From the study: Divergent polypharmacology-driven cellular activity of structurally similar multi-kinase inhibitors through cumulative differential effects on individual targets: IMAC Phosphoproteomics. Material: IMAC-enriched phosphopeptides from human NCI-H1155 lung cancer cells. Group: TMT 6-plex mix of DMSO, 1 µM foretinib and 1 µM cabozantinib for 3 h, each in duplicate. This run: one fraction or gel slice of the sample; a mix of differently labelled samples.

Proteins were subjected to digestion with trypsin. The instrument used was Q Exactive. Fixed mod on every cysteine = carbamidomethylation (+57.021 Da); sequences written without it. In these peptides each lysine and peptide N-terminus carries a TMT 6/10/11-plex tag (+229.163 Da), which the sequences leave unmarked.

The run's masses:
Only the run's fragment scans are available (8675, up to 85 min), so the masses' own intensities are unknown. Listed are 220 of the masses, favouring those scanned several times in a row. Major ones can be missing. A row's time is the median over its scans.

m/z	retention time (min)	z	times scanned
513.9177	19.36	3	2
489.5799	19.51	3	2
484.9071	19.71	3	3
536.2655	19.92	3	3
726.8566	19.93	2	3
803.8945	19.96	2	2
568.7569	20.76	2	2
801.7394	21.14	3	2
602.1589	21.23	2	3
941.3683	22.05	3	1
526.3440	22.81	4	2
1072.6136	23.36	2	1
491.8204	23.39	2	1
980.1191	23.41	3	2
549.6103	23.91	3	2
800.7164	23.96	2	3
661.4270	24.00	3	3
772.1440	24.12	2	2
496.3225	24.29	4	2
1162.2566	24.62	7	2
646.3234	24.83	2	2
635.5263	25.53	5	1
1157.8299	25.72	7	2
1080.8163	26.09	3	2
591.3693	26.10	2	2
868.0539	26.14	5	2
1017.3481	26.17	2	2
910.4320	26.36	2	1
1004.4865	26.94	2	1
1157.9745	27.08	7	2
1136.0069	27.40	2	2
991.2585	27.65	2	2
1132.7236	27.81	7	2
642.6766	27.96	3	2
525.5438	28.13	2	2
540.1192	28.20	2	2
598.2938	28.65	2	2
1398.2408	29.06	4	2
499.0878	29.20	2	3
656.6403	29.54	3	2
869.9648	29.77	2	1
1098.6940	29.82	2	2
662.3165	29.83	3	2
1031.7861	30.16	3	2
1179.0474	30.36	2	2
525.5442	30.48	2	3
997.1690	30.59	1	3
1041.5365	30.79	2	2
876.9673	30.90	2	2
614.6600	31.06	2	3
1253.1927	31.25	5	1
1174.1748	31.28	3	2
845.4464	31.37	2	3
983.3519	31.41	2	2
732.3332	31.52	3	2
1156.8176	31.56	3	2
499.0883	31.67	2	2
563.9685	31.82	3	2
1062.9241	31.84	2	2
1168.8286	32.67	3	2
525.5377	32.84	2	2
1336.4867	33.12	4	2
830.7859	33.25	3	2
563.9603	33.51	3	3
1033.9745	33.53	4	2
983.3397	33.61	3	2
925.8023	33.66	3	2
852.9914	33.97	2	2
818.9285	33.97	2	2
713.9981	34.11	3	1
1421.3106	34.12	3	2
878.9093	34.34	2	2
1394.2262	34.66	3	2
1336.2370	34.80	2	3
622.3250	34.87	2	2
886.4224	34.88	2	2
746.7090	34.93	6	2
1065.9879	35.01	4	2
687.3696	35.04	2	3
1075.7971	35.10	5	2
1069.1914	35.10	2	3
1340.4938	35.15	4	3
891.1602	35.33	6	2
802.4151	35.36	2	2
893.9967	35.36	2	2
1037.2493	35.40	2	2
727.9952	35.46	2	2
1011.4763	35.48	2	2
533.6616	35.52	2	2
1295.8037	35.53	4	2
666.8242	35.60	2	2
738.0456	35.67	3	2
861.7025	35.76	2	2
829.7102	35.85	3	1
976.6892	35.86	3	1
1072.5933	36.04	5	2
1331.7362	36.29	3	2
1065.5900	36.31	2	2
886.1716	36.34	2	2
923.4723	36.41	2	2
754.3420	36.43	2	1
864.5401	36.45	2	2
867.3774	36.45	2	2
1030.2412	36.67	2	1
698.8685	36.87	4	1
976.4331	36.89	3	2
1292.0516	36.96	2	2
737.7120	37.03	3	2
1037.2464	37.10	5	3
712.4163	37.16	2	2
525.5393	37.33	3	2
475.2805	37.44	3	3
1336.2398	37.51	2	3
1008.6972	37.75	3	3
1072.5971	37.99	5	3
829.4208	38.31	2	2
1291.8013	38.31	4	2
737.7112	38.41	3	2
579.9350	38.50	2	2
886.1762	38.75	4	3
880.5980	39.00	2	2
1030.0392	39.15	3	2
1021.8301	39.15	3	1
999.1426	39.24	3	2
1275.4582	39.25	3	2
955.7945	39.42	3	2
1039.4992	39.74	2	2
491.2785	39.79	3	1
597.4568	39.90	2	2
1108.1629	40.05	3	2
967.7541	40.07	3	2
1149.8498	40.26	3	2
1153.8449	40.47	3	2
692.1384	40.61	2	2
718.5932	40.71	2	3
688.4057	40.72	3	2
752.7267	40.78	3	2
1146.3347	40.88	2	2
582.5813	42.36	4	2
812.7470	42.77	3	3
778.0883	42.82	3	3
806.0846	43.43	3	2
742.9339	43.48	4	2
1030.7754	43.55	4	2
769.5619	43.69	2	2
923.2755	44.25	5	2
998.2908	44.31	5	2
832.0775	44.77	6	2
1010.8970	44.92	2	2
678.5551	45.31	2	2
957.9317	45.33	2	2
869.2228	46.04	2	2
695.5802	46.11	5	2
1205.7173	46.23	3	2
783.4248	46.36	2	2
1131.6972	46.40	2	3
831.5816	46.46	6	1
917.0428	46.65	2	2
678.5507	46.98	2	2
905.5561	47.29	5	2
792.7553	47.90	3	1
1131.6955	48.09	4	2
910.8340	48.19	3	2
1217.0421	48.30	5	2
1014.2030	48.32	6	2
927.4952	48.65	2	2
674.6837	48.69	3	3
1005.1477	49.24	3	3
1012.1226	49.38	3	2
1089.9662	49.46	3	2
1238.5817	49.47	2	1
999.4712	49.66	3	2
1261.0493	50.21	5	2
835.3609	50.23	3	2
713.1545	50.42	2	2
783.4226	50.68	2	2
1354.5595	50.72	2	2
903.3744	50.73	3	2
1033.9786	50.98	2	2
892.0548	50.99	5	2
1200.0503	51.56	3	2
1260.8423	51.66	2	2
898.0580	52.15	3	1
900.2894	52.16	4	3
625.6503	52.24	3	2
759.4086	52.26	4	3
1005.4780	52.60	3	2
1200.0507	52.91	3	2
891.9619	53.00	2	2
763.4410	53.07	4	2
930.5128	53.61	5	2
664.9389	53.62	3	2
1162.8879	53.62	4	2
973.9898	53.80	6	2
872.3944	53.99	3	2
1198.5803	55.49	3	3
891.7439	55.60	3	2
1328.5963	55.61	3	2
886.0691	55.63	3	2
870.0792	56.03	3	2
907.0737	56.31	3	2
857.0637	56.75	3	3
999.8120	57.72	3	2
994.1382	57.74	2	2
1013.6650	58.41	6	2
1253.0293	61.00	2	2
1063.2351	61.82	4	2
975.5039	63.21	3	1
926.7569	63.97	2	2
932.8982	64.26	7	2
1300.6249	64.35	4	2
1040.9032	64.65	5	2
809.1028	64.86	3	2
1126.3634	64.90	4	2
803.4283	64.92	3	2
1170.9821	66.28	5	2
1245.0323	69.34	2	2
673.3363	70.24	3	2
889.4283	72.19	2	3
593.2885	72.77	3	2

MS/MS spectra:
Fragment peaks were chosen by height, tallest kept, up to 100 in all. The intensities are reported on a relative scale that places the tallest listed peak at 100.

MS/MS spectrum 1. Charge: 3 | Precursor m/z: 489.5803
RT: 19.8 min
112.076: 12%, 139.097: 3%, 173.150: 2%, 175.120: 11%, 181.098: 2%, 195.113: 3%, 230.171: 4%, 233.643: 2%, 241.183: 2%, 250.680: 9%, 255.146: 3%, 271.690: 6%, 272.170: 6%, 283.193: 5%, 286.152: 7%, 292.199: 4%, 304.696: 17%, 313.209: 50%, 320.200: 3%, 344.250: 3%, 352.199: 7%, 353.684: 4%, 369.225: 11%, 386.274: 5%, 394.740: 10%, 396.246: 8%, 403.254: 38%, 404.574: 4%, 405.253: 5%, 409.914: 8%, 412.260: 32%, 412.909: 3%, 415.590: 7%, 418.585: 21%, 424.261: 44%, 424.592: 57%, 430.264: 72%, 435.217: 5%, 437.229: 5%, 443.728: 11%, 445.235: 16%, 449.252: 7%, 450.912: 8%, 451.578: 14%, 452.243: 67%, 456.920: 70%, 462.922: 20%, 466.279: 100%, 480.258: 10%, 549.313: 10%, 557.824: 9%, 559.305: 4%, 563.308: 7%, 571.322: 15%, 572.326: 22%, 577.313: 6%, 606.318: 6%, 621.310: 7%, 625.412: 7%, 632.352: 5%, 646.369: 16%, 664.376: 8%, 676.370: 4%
Best hit: RRT(ph)PT(ph)PPPR [99%]
Peak assignments: y(1) = 175.120 | y(2) = 272.170 | y(3) = 369.225 | y(4) = 466.279 | y(4)++ = 233.643 | b(1) = 386.274 | b(2)++ = 271.690 | y(2)-NH3 = 255.146 | y(3)-NH3 = 352.199 | y(4)-NH3 = 449.252 | y(5)-H3PO4 = 549.313 | y(6)-H3PO4 = 646.369 | b(3)-H3PO4 = 625.412 | b(3)-H3PO4++ = 313.209 | b(3)-NH3++ = 353.684 | b(5)-H3PO4++ = 452.243 | prec-H3PO4+++ = 456.920 | int. PP = 195.113 | cleaved tag = 230.171

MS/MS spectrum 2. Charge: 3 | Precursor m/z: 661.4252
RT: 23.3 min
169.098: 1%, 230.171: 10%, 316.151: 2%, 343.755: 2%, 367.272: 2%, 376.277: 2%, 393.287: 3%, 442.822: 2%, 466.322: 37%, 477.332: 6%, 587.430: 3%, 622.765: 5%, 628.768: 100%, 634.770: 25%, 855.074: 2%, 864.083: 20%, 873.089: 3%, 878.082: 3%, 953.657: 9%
Best hit: KVVVS(ph)PTKK [99%]
Peak assignments: y(1) = 376.277 | y(2)++ = 367.272 | y(4)++ = 466.322 | b(1) = 587.430 | b(2)++ = 343.755 | b(3)++ = 393.287 | b(4)++ = 442.822 | b(5)-H3PO4 = 953.657 | b(5)-H3PO4++ = 477.332 | prec-H3PO4+++ = 628.768 | cleaved tag = 230.171

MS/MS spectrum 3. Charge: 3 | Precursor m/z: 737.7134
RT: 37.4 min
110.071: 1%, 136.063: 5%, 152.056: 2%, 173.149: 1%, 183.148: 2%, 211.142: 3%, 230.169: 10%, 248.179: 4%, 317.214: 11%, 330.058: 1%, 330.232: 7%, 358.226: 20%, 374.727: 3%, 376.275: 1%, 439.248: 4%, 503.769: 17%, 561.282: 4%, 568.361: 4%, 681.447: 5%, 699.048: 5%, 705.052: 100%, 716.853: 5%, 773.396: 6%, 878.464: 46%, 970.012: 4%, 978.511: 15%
Best hit: QPLLLS(ph)EDEEDTKR [99%]
Peak assignments: y(3)++ = 317.214 | y(4)++ = 374.727 | y(5)++ = 439.248 | y(6)++ = 503.769 | y(7)++ = 561.282 | b(1) = 358.226 | b(3) = 568.361 | b(4) = 681.447 | y(10)-H3PO4++ = 716.853 | y(11)-H3PO4++ = 773.396 | y(13)-H3PO4++ = 878.464 | b(13)-H3PO4++ = 970.012 | a(1) = 330.232 | prec-H3PO4+++ = 705.052 | int. PL-CO = 183.148 | int. PL = 211.142 | cleaved tag = 230.169

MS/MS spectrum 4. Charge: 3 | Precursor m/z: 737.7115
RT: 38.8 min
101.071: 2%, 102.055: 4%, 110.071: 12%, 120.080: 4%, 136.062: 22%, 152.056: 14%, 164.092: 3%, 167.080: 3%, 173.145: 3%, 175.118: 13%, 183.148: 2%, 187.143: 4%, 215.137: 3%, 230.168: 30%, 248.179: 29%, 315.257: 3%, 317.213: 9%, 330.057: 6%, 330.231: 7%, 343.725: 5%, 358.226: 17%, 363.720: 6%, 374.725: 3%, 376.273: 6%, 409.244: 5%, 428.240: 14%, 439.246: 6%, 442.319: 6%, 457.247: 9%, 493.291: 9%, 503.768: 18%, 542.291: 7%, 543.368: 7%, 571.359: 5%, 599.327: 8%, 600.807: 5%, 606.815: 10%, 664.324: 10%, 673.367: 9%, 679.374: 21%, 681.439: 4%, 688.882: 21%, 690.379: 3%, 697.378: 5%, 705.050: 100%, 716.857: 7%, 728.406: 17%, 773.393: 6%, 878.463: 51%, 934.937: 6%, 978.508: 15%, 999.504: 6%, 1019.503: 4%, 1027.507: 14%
Best hit: LVTPEDDELDELRPGQR [99%]
Peak assignments: y(1) = 175.118 | y(4) = 457.247 | y(6)++ = 363.720 | y(7)++ = 428.240 | y(9)++ = 542.291 | y(10)++ = 606.815 | y(11)++ = 664.324 | y(16)++ = 934.937 | b(2) = 442.319 | b(3) = 543.368 | b(7) = 999.504 | a(1) = 315.257 | immonium Q = 101.071 | immonium E = 102.055 | cleaved tag = 230.168

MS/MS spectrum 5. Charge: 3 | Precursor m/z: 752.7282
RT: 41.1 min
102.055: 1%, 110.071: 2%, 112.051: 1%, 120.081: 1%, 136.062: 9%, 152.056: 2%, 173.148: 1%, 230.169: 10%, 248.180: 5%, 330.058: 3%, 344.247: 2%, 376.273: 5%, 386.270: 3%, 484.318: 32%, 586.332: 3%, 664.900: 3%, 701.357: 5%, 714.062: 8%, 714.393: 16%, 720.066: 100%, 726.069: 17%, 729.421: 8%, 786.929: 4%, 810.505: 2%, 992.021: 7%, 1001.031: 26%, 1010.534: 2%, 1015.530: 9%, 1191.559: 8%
Best hit: RMS(ph)DEFVDSFKK [99%]
Peak assignments: y(1) = 376.273 | y(4)++ = 484.318 | y(7)++ = 664.900 | y(8)++ = 729.421 | y(9)++ = 786.929 | b(1) = 386.270 | b(3)-H3PO4 = 586.332 | b(4)-H3PO4 = 701.357 | b(8)-H3PO4 = 1191.559 | prec-H3PO4+++ = 720.066 | immonium E = 102.055 | immonium F = 120.081 | cleaved tag = 230.169

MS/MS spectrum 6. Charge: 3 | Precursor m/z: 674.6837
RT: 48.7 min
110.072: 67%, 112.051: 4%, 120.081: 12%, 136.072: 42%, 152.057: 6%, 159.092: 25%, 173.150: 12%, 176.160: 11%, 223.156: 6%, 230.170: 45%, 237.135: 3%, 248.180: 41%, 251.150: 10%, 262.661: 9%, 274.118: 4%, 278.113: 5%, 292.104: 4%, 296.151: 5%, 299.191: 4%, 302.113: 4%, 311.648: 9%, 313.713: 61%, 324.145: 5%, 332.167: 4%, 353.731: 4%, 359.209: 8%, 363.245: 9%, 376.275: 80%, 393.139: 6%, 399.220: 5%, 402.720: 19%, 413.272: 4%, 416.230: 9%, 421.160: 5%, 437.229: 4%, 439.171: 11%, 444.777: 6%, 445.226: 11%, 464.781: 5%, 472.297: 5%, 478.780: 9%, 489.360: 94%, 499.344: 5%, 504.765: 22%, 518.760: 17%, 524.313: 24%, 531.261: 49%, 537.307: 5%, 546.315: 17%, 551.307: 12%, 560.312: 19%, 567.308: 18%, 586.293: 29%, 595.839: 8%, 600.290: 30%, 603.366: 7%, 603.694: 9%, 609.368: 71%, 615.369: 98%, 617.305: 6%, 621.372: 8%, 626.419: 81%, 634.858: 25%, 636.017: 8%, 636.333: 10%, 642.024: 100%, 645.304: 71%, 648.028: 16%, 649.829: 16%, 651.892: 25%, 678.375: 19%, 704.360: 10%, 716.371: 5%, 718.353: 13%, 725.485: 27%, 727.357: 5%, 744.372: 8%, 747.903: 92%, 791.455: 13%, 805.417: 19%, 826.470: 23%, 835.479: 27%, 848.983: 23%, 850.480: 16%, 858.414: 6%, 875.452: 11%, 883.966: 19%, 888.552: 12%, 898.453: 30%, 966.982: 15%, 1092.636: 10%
Best hit: S(ph)RS(ph)PLGFYVHLK [99%]
Peak assignments: y(1) = 376.275 | y(2) = 489.360 | y(3) = 626.419 | y(3)++ = 313.713 | y(4) = 725.485 | y(4)++ = 363.245 | y(5) = 888.552 | y(5)++ = 444.777 | y(7) = 1092.636 | y(8)++ = 603.366 | y(9)++ = 651.892 | b(3)-H3PO4++ = 311.648 | b(6)-H3PO4++ = 445.226 | b(7)-H3PO4++ = 518.760 | b(8)-H3PO4++ = 600.290 | b(9)-H3PO4++ = 649.829 | b(10)-H3PO4++ = 718.353 | prec-H3PO4+++ = 642.024 | int. RS(ph)P = 421.160 | immonium H = 110.072 | immonium F = 120.081 | cleaved tag = 230.170

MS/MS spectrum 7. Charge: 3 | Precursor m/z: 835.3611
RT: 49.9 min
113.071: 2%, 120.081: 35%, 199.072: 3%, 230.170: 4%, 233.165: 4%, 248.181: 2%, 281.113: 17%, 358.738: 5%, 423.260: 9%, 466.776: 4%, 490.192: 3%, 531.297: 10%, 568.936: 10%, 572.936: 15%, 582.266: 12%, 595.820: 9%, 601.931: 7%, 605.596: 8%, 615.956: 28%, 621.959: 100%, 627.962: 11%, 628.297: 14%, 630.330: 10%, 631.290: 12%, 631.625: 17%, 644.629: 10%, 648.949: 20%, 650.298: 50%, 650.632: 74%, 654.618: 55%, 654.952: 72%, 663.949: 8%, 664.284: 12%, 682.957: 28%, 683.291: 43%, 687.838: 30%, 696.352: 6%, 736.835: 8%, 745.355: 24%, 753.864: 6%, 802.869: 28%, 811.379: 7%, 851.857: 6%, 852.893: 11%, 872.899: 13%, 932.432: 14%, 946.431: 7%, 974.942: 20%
Best hit: KEESEES(ph)DDDM(ox)GFGLFD [99%]
Peak assignments: y(2) = 281.113 | b(2)++ = 358.738 | b(3)++ = 423.260 | b(4)++ = 466.776 | b(5)++ = 531.297 | b(6)++ = 595.820 | b(8)++ = 736.835 | b(10)++ = 851.857 | b(7)-H3PO4++ = 630.330 | b(8)-H3PO4++ = 687.838 | b(9)-H3PO4++ = 745.355 | b(10)-H3PO4++ = 802.869 | immonium F = 120.081 | cleaved tag = 230.170

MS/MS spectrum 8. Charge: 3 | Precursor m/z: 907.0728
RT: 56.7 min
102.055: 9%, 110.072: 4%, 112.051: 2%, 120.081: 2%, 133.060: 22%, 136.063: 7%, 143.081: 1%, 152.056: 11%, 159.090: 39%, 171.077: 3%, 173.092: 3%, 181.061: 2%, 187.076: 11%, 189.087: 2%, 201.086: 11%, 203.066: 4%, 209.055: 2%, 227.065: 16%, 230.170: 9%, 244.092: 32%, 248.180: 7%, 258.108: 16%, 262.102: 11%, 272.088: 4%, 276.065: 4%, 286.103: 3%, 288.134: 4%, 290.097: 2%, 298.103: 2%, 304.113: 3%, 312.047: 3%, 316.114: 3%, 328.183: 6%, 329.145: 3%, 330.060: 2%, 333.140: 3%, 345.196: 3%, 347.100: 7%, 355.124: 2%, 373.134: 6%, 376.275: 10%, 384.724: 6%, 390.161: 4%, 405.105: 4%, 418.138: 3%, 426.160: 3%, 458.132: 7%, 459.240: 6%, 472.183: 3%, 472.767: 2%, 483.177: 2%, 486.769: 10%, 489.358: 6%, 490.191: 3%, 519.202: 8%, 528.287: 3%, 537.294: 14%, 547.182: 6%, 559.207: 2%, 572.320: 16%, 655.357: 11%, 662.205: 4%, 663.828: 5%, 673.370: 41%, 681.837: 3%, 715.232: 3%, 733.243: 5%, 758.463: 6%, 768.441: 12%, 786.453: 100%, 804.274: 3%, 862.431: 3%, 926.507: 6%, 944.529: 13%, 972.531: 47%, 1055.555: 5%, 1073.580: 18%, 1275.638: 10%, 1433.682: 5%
Best hit: DNLTLWTS(ph)DMQGDGEEQNK [90%]
Peak assignments: y(1) = 376.275 | b(1) = 345.196 | b(2) = 459.240 | b(3) = 572.320 | b(4) = 673.370 | b(5) = 786.453 | b(6) = 972.531 | b(7) = 1073.580 | b(4)-H2O = 655.357 | b(5)-H2O = 768.441 | a(5) = 758.463 | int. EQ = 258.108 | int. WT = 288.134 | int. GEE-H2O = 298.103 | int. GEE = 316.114 | immonium E = 102.055 | immonium W = 159.090 | cleaved tag = 230.170

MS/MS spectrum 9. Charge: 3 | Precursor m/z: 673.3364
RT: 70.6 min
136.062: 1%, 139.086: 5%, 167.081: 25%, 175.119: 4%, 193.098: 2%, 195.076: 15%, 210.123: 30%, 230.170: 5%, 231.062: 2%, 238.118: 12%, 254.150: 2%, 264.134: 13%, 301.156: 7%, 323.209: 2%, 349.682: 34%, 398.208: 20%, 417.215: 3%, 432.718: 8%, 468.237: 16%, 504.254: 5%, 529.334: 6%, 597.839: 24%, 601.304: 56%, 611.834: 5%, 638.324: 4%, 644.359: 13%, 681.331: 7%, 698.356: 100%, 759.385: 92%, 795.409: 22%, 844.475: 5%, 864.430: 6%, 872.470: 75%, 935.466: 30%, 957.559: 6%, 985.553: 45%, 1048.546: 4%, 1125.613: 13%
Best hit: WLDDLLAS(ph)PPPSGGGAR [99%]
Peak assignments: y(1) = 175.119 | y(5) = 417.215 | y(6) = 504.254 | y(7) = 601.304 | y(7)++ = 301.156 | y(8) = 698.356 | y(8)++ = 349.682 | y(9) = 795.409 | y(9)++ = 398.208 | b(2) = 529.334 | b(3) = 644.359 | b(4) = 759.385 | b(5) = 872.470 | b(6) = 985.553 | y(8)-NH3 = 681.331 | y(10)-H3PO4 = 864.430 | y(10)-H3PO4++ = 432.718 | y(11)-H3PO4 = 935.466 | y(11)-H3PO4++ = 468.237 | y(12)-H3PO4 = 1048.546 | b(8)-H3PO4 = 1125.613 | a(5) = 844.475 | a(6) = 957.559 | int. DD = 231.062 | cleaved tag = 230.170

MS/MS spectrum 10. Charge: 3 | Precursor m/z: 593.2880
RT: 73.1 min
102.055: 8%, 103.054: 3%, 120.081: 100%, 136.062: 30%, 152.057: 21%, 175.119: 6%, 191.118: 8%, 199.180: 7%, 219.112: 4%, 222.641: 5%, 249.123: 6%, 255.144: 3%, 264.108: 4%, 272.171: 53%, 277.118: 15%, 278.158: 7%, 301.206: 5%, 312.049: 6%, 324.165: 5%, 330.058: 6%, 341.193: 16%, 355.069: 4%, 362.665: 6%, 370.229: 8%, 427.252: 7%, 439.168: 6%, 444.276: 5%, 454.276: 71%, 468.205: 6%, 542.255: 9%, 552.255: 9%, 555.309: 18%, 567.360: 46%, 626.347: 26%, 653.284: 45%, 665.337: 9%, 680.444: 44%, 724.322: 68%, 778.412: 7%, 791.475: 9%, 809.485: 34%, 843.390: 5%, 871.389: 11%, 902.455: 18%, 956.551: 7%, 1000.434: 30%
Best hit: AS(ph)GQAFELILS(ph)PR [99%]
Peak assignments: y(1) = 175.119 | y(2) = 272.171 | y(3) = 439.168 | y(4) = 552.255 | y(5) = 665.337 | b(1) = 301.206 | b(2) = 468.205 | b(4) = 653.284 | b(5) = 724.322 | b(6) = 871.389 | b(7) = 1000.434 | y(2)-NH3 = 255.144 | y(3)-H3PO4 = 341.193 | y(4)-H3PO4 = 454.276 | y(5)-H3PO4 = 567.360 | y(5)-H2O++ = 324.165 | y(6)-H3PO4 = 680.444 | y(7)-H3PO4 = 809.485 | y(8)-H3PO4 = 956.551 | b(2)-H3PO4 = 370.229 | b(3)-H3PO4 = 427.252 | b(4)-H3PO4 = 555.309 | b(5)-H3PO4 = 626.347 | b(7)-H3PO4 = 902.455 | a(6) = 843.390 | int. AF-CO = 191.118 | int. AF = 219.112 | int. FE-CO = 249.123 | int. FE = 277.118 | immonium E = 102.055 | immonium F = 120.081

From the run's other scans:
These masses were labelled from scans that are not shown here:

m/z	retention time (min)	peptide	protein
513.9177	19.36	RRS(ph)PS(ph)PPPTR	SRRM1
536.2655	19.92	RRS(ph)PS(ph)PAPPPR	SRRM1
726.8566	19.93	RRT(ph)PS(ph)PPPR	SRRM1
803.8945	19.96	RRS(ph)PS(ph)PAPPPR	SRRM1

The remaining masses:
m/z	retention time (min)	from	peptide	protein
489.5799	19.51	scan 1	RRT(ph)PT(ph)PPPR	SRRM1
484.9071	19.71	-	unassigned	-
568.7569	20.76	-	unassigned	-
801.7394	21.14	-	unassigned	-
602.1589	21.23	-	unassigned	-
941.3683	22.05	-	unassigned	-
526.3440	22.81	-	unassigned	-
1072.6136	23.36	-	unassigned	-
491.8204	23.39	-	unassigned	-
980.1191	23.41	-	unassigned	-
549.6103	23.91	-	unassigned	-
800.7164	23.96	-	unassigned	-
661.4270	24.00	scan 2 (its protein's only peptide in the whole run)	KVVVS(ph)PTKK	NCL (rests on one peptide)
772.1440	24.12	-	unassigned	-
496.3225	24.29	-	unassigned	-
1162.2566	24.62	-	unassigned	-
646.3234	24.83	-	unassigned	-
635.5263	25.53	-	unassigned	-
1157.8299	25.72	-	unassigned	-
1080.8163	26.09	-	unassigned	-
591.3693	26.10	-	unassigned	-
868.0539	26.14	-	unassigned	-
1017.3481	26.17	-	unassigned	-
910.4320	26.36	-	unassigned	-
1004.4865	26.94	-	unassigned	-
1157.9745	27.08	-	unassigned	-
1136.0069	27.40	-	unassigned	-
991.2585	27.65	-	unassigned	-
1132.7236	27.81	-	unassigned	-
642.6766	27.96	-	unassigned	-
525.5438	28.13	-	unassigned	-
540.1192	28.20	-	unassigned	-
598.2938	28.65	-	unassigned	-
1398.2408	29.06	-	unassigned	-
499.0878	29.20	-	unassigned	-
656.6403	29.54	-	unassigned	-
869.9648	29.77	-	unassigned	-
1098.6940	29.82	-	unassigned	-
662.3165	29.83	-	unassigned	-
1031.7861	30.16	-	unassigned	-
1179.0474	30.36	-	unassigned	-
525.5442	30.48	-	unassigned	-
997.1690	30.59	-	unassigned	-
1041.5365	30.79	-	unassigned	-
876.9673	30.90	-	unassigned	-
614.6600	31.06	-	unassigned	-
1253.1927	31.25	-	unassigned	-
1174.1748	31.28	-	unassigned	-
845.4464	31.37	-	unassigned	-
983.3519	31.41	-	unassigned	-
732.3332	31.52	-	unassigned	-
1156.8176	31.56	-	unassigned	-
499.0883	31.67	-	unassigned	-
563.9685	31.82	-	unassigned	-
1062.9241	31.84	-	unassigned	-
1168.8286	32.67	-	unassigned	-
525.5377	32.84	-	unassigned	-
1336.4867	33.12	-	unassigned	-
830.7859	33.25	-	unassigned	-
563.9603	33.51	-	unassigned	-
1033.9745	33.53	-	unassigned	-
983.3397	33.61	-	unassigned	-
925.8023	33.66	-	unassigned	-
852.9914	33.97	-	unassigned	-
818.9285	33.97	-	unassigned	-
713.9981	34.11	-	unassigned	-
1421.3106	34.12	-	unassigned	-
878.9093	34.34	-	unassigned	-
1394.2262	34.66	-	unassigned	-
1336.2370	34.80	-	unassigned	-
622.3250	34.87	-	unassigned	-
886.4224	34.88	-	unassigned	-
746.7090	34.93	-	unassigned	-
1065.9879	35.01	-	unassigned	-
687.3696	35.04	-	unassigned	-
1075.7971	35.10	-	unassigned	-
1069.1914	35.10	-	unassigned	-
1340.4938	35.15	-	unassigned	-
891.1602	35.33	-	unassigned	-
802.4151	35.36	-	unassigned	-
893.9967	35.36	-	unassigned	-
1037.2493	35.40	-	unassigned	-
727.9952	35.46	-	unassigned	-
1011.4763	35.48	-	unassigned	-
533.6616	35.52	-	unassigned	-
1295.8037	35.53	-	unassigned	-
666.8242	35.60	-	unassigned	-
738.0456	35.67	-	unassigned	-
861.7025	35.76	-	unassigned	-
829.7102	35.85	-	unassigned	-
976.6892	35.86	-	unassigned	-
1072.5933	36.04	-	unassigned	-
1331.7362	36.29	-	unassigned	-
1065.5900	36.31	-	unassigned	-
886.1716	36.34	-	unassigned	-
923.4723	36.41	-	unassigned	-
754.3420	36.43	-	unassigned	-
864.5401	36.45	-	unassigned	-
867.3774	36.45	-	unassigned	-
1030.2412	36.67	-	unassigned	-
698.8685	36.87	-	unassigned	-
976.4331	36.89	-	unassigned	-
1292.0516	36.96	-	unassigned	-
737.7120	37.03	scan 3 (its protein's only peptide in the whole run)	QPLLLS(ph)EDEEDTKR	EIF3CL (or a close relative) (rests on one peptide)
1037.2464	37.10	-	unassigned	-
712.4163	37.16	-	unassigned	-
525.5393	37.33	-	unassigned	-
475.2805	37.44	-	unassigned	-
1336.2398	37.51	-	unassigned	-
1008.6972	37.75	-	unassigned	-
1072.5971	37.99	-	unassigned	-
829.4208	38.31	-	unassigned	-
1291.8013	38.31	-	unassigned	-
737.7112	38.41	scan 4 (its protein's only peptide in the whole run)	LVTPEDDELDELRPGQR	VAC14 (rests on one peptide)
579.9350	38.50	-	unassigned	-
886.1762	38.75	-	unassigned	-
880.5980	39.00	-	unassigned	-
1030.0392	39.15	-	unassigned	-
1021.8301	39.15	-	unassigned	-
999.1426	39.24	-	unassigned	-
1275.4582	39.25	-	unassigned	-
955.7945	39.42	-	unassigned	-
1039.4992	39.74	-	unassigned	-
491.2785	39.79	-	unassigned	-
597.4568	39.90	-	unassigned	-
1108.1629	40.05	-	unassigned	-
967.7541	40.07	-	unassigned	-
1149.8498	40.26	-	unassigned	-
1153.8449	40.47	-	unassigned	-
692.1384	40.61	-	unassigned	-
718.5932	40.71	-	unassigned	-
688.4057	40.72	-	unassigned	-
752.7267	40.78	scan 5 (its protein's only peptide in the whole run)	RMS(ph)DEFVDSFKK	BAD (rests on one peptide)
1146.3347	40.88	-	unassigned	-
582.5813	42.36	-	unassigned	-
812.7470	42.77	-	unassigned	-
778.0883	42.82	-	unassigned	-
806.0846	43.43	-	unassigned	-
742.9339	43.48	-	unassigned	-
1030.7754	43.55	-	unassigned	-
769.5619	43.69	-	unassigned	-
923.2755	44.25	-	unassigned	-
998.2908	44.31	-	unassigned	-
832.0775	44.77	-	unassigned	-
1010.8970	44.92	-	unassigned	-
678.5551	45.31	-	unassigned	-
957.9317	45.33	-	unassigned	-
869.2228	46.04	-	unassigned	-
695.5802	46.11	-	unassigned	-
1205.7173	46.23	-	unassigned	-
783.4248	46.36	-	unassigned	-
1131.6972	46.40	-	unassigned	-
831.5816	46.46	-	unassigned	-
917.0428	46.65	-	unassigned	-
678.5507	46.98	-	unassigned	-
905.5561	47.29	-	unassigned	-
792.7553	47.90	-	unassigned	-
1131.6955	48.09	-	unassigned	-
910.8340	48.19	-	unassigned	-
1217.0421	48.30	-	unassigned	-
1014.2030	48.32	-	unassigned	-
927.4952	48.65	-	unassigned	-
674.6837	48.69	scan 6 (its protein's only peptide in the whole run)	S(ph)RS(ph)PLGFYVHLK	RBM12B (rests on one peptide)
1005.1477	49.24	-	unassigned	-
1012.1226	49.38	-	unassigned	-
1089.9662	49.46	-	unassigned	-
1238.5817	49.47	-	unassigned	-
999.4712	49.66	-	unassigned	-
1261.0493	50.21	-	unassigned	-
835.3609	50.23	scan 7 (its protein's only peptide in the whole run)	KEESEES(ph)DDDM(ox)GFGLFD	RPLP2 (or a close relative) (rests on one peptide)
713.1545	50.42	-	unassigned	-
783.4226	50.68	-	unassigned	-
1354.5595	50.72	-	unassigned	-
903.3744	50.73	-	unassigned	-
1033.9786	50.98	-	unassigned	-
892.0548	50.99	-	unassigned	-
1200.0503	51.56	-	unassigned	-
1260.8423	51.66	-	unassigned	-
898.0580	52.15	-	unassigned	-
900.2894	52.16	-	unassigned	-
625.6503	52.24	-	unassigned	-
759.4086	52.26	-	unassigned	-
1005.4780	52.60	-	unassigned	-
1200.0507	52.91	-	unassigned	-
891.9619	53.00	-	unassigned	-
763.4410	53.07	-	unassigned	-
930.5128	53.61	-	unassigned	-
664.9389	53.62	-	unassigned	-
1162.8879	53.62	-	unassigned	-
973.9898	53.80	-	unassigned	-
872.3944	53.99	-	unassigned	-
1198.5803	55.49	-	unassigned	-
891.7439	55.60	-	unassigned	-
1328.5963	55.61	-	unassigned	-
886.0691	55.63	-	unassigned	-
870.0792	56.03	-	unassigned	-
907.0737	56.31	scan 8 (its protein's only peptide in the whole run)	DNLTLWTS(ph)DMQGDGEEQNK	YWHAE (rests on one peptide)
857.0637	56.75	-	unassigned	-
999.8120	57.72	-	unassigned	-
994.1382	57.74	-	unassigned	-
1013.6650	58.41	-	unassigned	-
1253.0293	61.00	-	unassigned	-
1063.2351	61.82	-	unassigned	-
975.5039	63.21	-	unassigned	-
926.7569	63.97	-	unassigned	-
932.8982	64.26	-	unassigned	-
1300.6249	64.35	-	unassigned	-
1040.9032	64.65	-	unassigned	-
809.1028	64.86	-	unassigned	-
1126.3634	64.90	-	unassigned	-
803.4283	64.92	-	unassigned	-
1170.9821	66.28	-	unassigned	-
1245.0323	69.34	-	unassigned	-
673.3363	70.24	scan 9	WLDDLLAS(ph)PPPSGGGAR	TNKS1BP1
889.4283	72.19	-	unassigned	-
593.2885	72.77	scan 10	AS(ph)GQAFELILS(ph)PR	STMN1

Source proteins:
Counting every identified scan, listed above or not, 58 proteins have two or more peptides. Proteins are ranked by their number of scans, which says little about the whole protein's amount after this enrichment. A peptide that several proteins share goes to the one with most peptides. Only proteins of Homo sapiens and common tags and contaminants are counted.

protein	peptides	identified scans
Serine/arginine repetitive matrix protein 1 (SRRM1, Q8IYB3)	10	20
Stathmin (STMN1, P16949)	3	7
Serine/arginine repetitive matrix protein 2 (SRRM2, Q9UQ35)	5	6
Lamin-B1 (LMNB1, P20700)	2	6
Microtubule-associated protein 1B (MAP1B, P46821)	5	5
Myosin-9 (MYH9, P35579)	4	4
Nipped-B-like protein (NIPBL, Q6KC79)	2	4
Putative RNA-binding protein Luc7-like 2 (LUC7L2, Q9Y383)	2	4
Spectrin beta chain, non-erythrocytic 1 (SPTBN1, Q01082)	3	3
Heat shock protein HSP 90-beta (HSP90AB1, P08238)	3	3
60 kDa heat shock protein, mitochondrial (HSPD1, P10809)	3	3
Moesin (MSN, P26038)	3	3
Peroxiredoxin-1 (PRDX1, Q06830)	3	3
Heterogeneous nuclear ribonucleoprotein A1 (HNRNPA1, P09651) (or a close relative)	3	3
Treacle protein (TCOF1, Q13428)	3	3
Nucleolar and coiled-body phosphoprotein 1 (NOLC1, Q14978)	3	3
Actin, cytoplasmic 2 (ACTG1, P63261)	2	3
Nuclear receptor corepressor 2 (NCOR2, Q9Y618)	2	3
Interleukin enhancer-binding factor 3 (ILF3, Q12906)	2	3
Probable ATP-dependent RNA helicase DDX23 (DDX23, Q9BUQ8)	2	3
Splicing factor 3B subunit 1 (SF3B1, O75533)	2	3
182 kDa tankyrase-1-binding protein (TNKS1BP1, Q9C0C2)	2	3
AF4/FMR2 family member 4 (AFF4, Q9UHB7)	2	3
Adenylyl cyclase-associated protein 1 (CAP1, Q01518)	2	3
NOP protein chaperone 1 (NOPCHAP1, Q8N5I9)	2	3
Small ribosomal subunit protein uS13 (RPS18, P62269)	2	2
Spliceosome associated factor 3, U4/U6 recycling protein (SART3, Q15020)	2	2
T-complex protein 1 subunit gamma (CCT3, P49368)	2	2
Thyroid hormone receptor-associated protein 3 (THRAP3, Q9Y2W1)	2	2
Neutral alpha-glucosidase AB (GANAB, Q14697)	2	2
Chromosome alignment-maintaining phosphoprotein 1 (CHAMP1, Q96JM3)	2	2
Cytoplasmic dynein 1 heavy chain 1 (DYNC1H1, Q14204)	2	2
Heterogeneous nuclear ribonucleoprotein D0 (HNRNPD, Q14103)	2	2
Proliferating cell nuclear antigen (PCNA, P12004)	2	2
Small ribosomal subunit protein eS6 (RPS6, P62753)	2	2
Calreticulin (CALR, P27797)	2	2
Heat shock cognate 71 kDa protein (HSPA8, P11142) (or a close relative)	2	2
GTP-binding nuclear protein Ran (RAN, P62826)	2	2
Zinc finger CCCH domain-containing protein 13 (ZC3H13, Q5T200)	2	2
Alpha-actinin-1 (ACTN1, P12814)	2	2
Alpha-actinin-4 (ACTN4, O43707)	2	2
Myosin-10 (MYH10, P35580)	2	2
Structure-specific endonuclease subunit SLX4 (SLX4, Q8IY92)	2	2
DNA-dependent protein kinase catalytic subunit (PRKDC, P78527)	2	2
Transitional endoplasmic reticulum ATPase (VCP, P55072)	2	2
Tubulin alpha-1A chain (TUBA1A, Q71U36) (or a close relative)	2	2
WASH complex subunit 2A (WASHC2A, Q641Q2)	2	2
Cullin-associated NEDD8-dissociated protein 1 (CAND1, Q86VP6)	2	2
DNA ligase 1 (LIG1, P18858)	2	2
Microtubule-associated protein 4 (MAP4, P27816)	2	2
Arginine/serine-rich protein PNISR (PNISR, Q8TF01)	2	2
Small ribosomal subunit protein eS1 (RPS3A, P61247)	2	2
Transformer-2 protein homolog alpha (TRA2A, Q13595) (or a close relative)	2	2
ELAV-like protein 2 (ELAVL2, Q12926)	2	2
Spectrin alpha chain, non-erythrocytic 1 (SPTAN1, Q13813)	2	2
Serine/arginine-rich splicing factor 9 (SRSF9, Q13242)	2	2
Isoform 8 of Filamin-B (FLNB, O75369-8)	2	2
Isoform 3 of Kinesin-like protein KIF1B (KIF1B, O60333-3)	2	2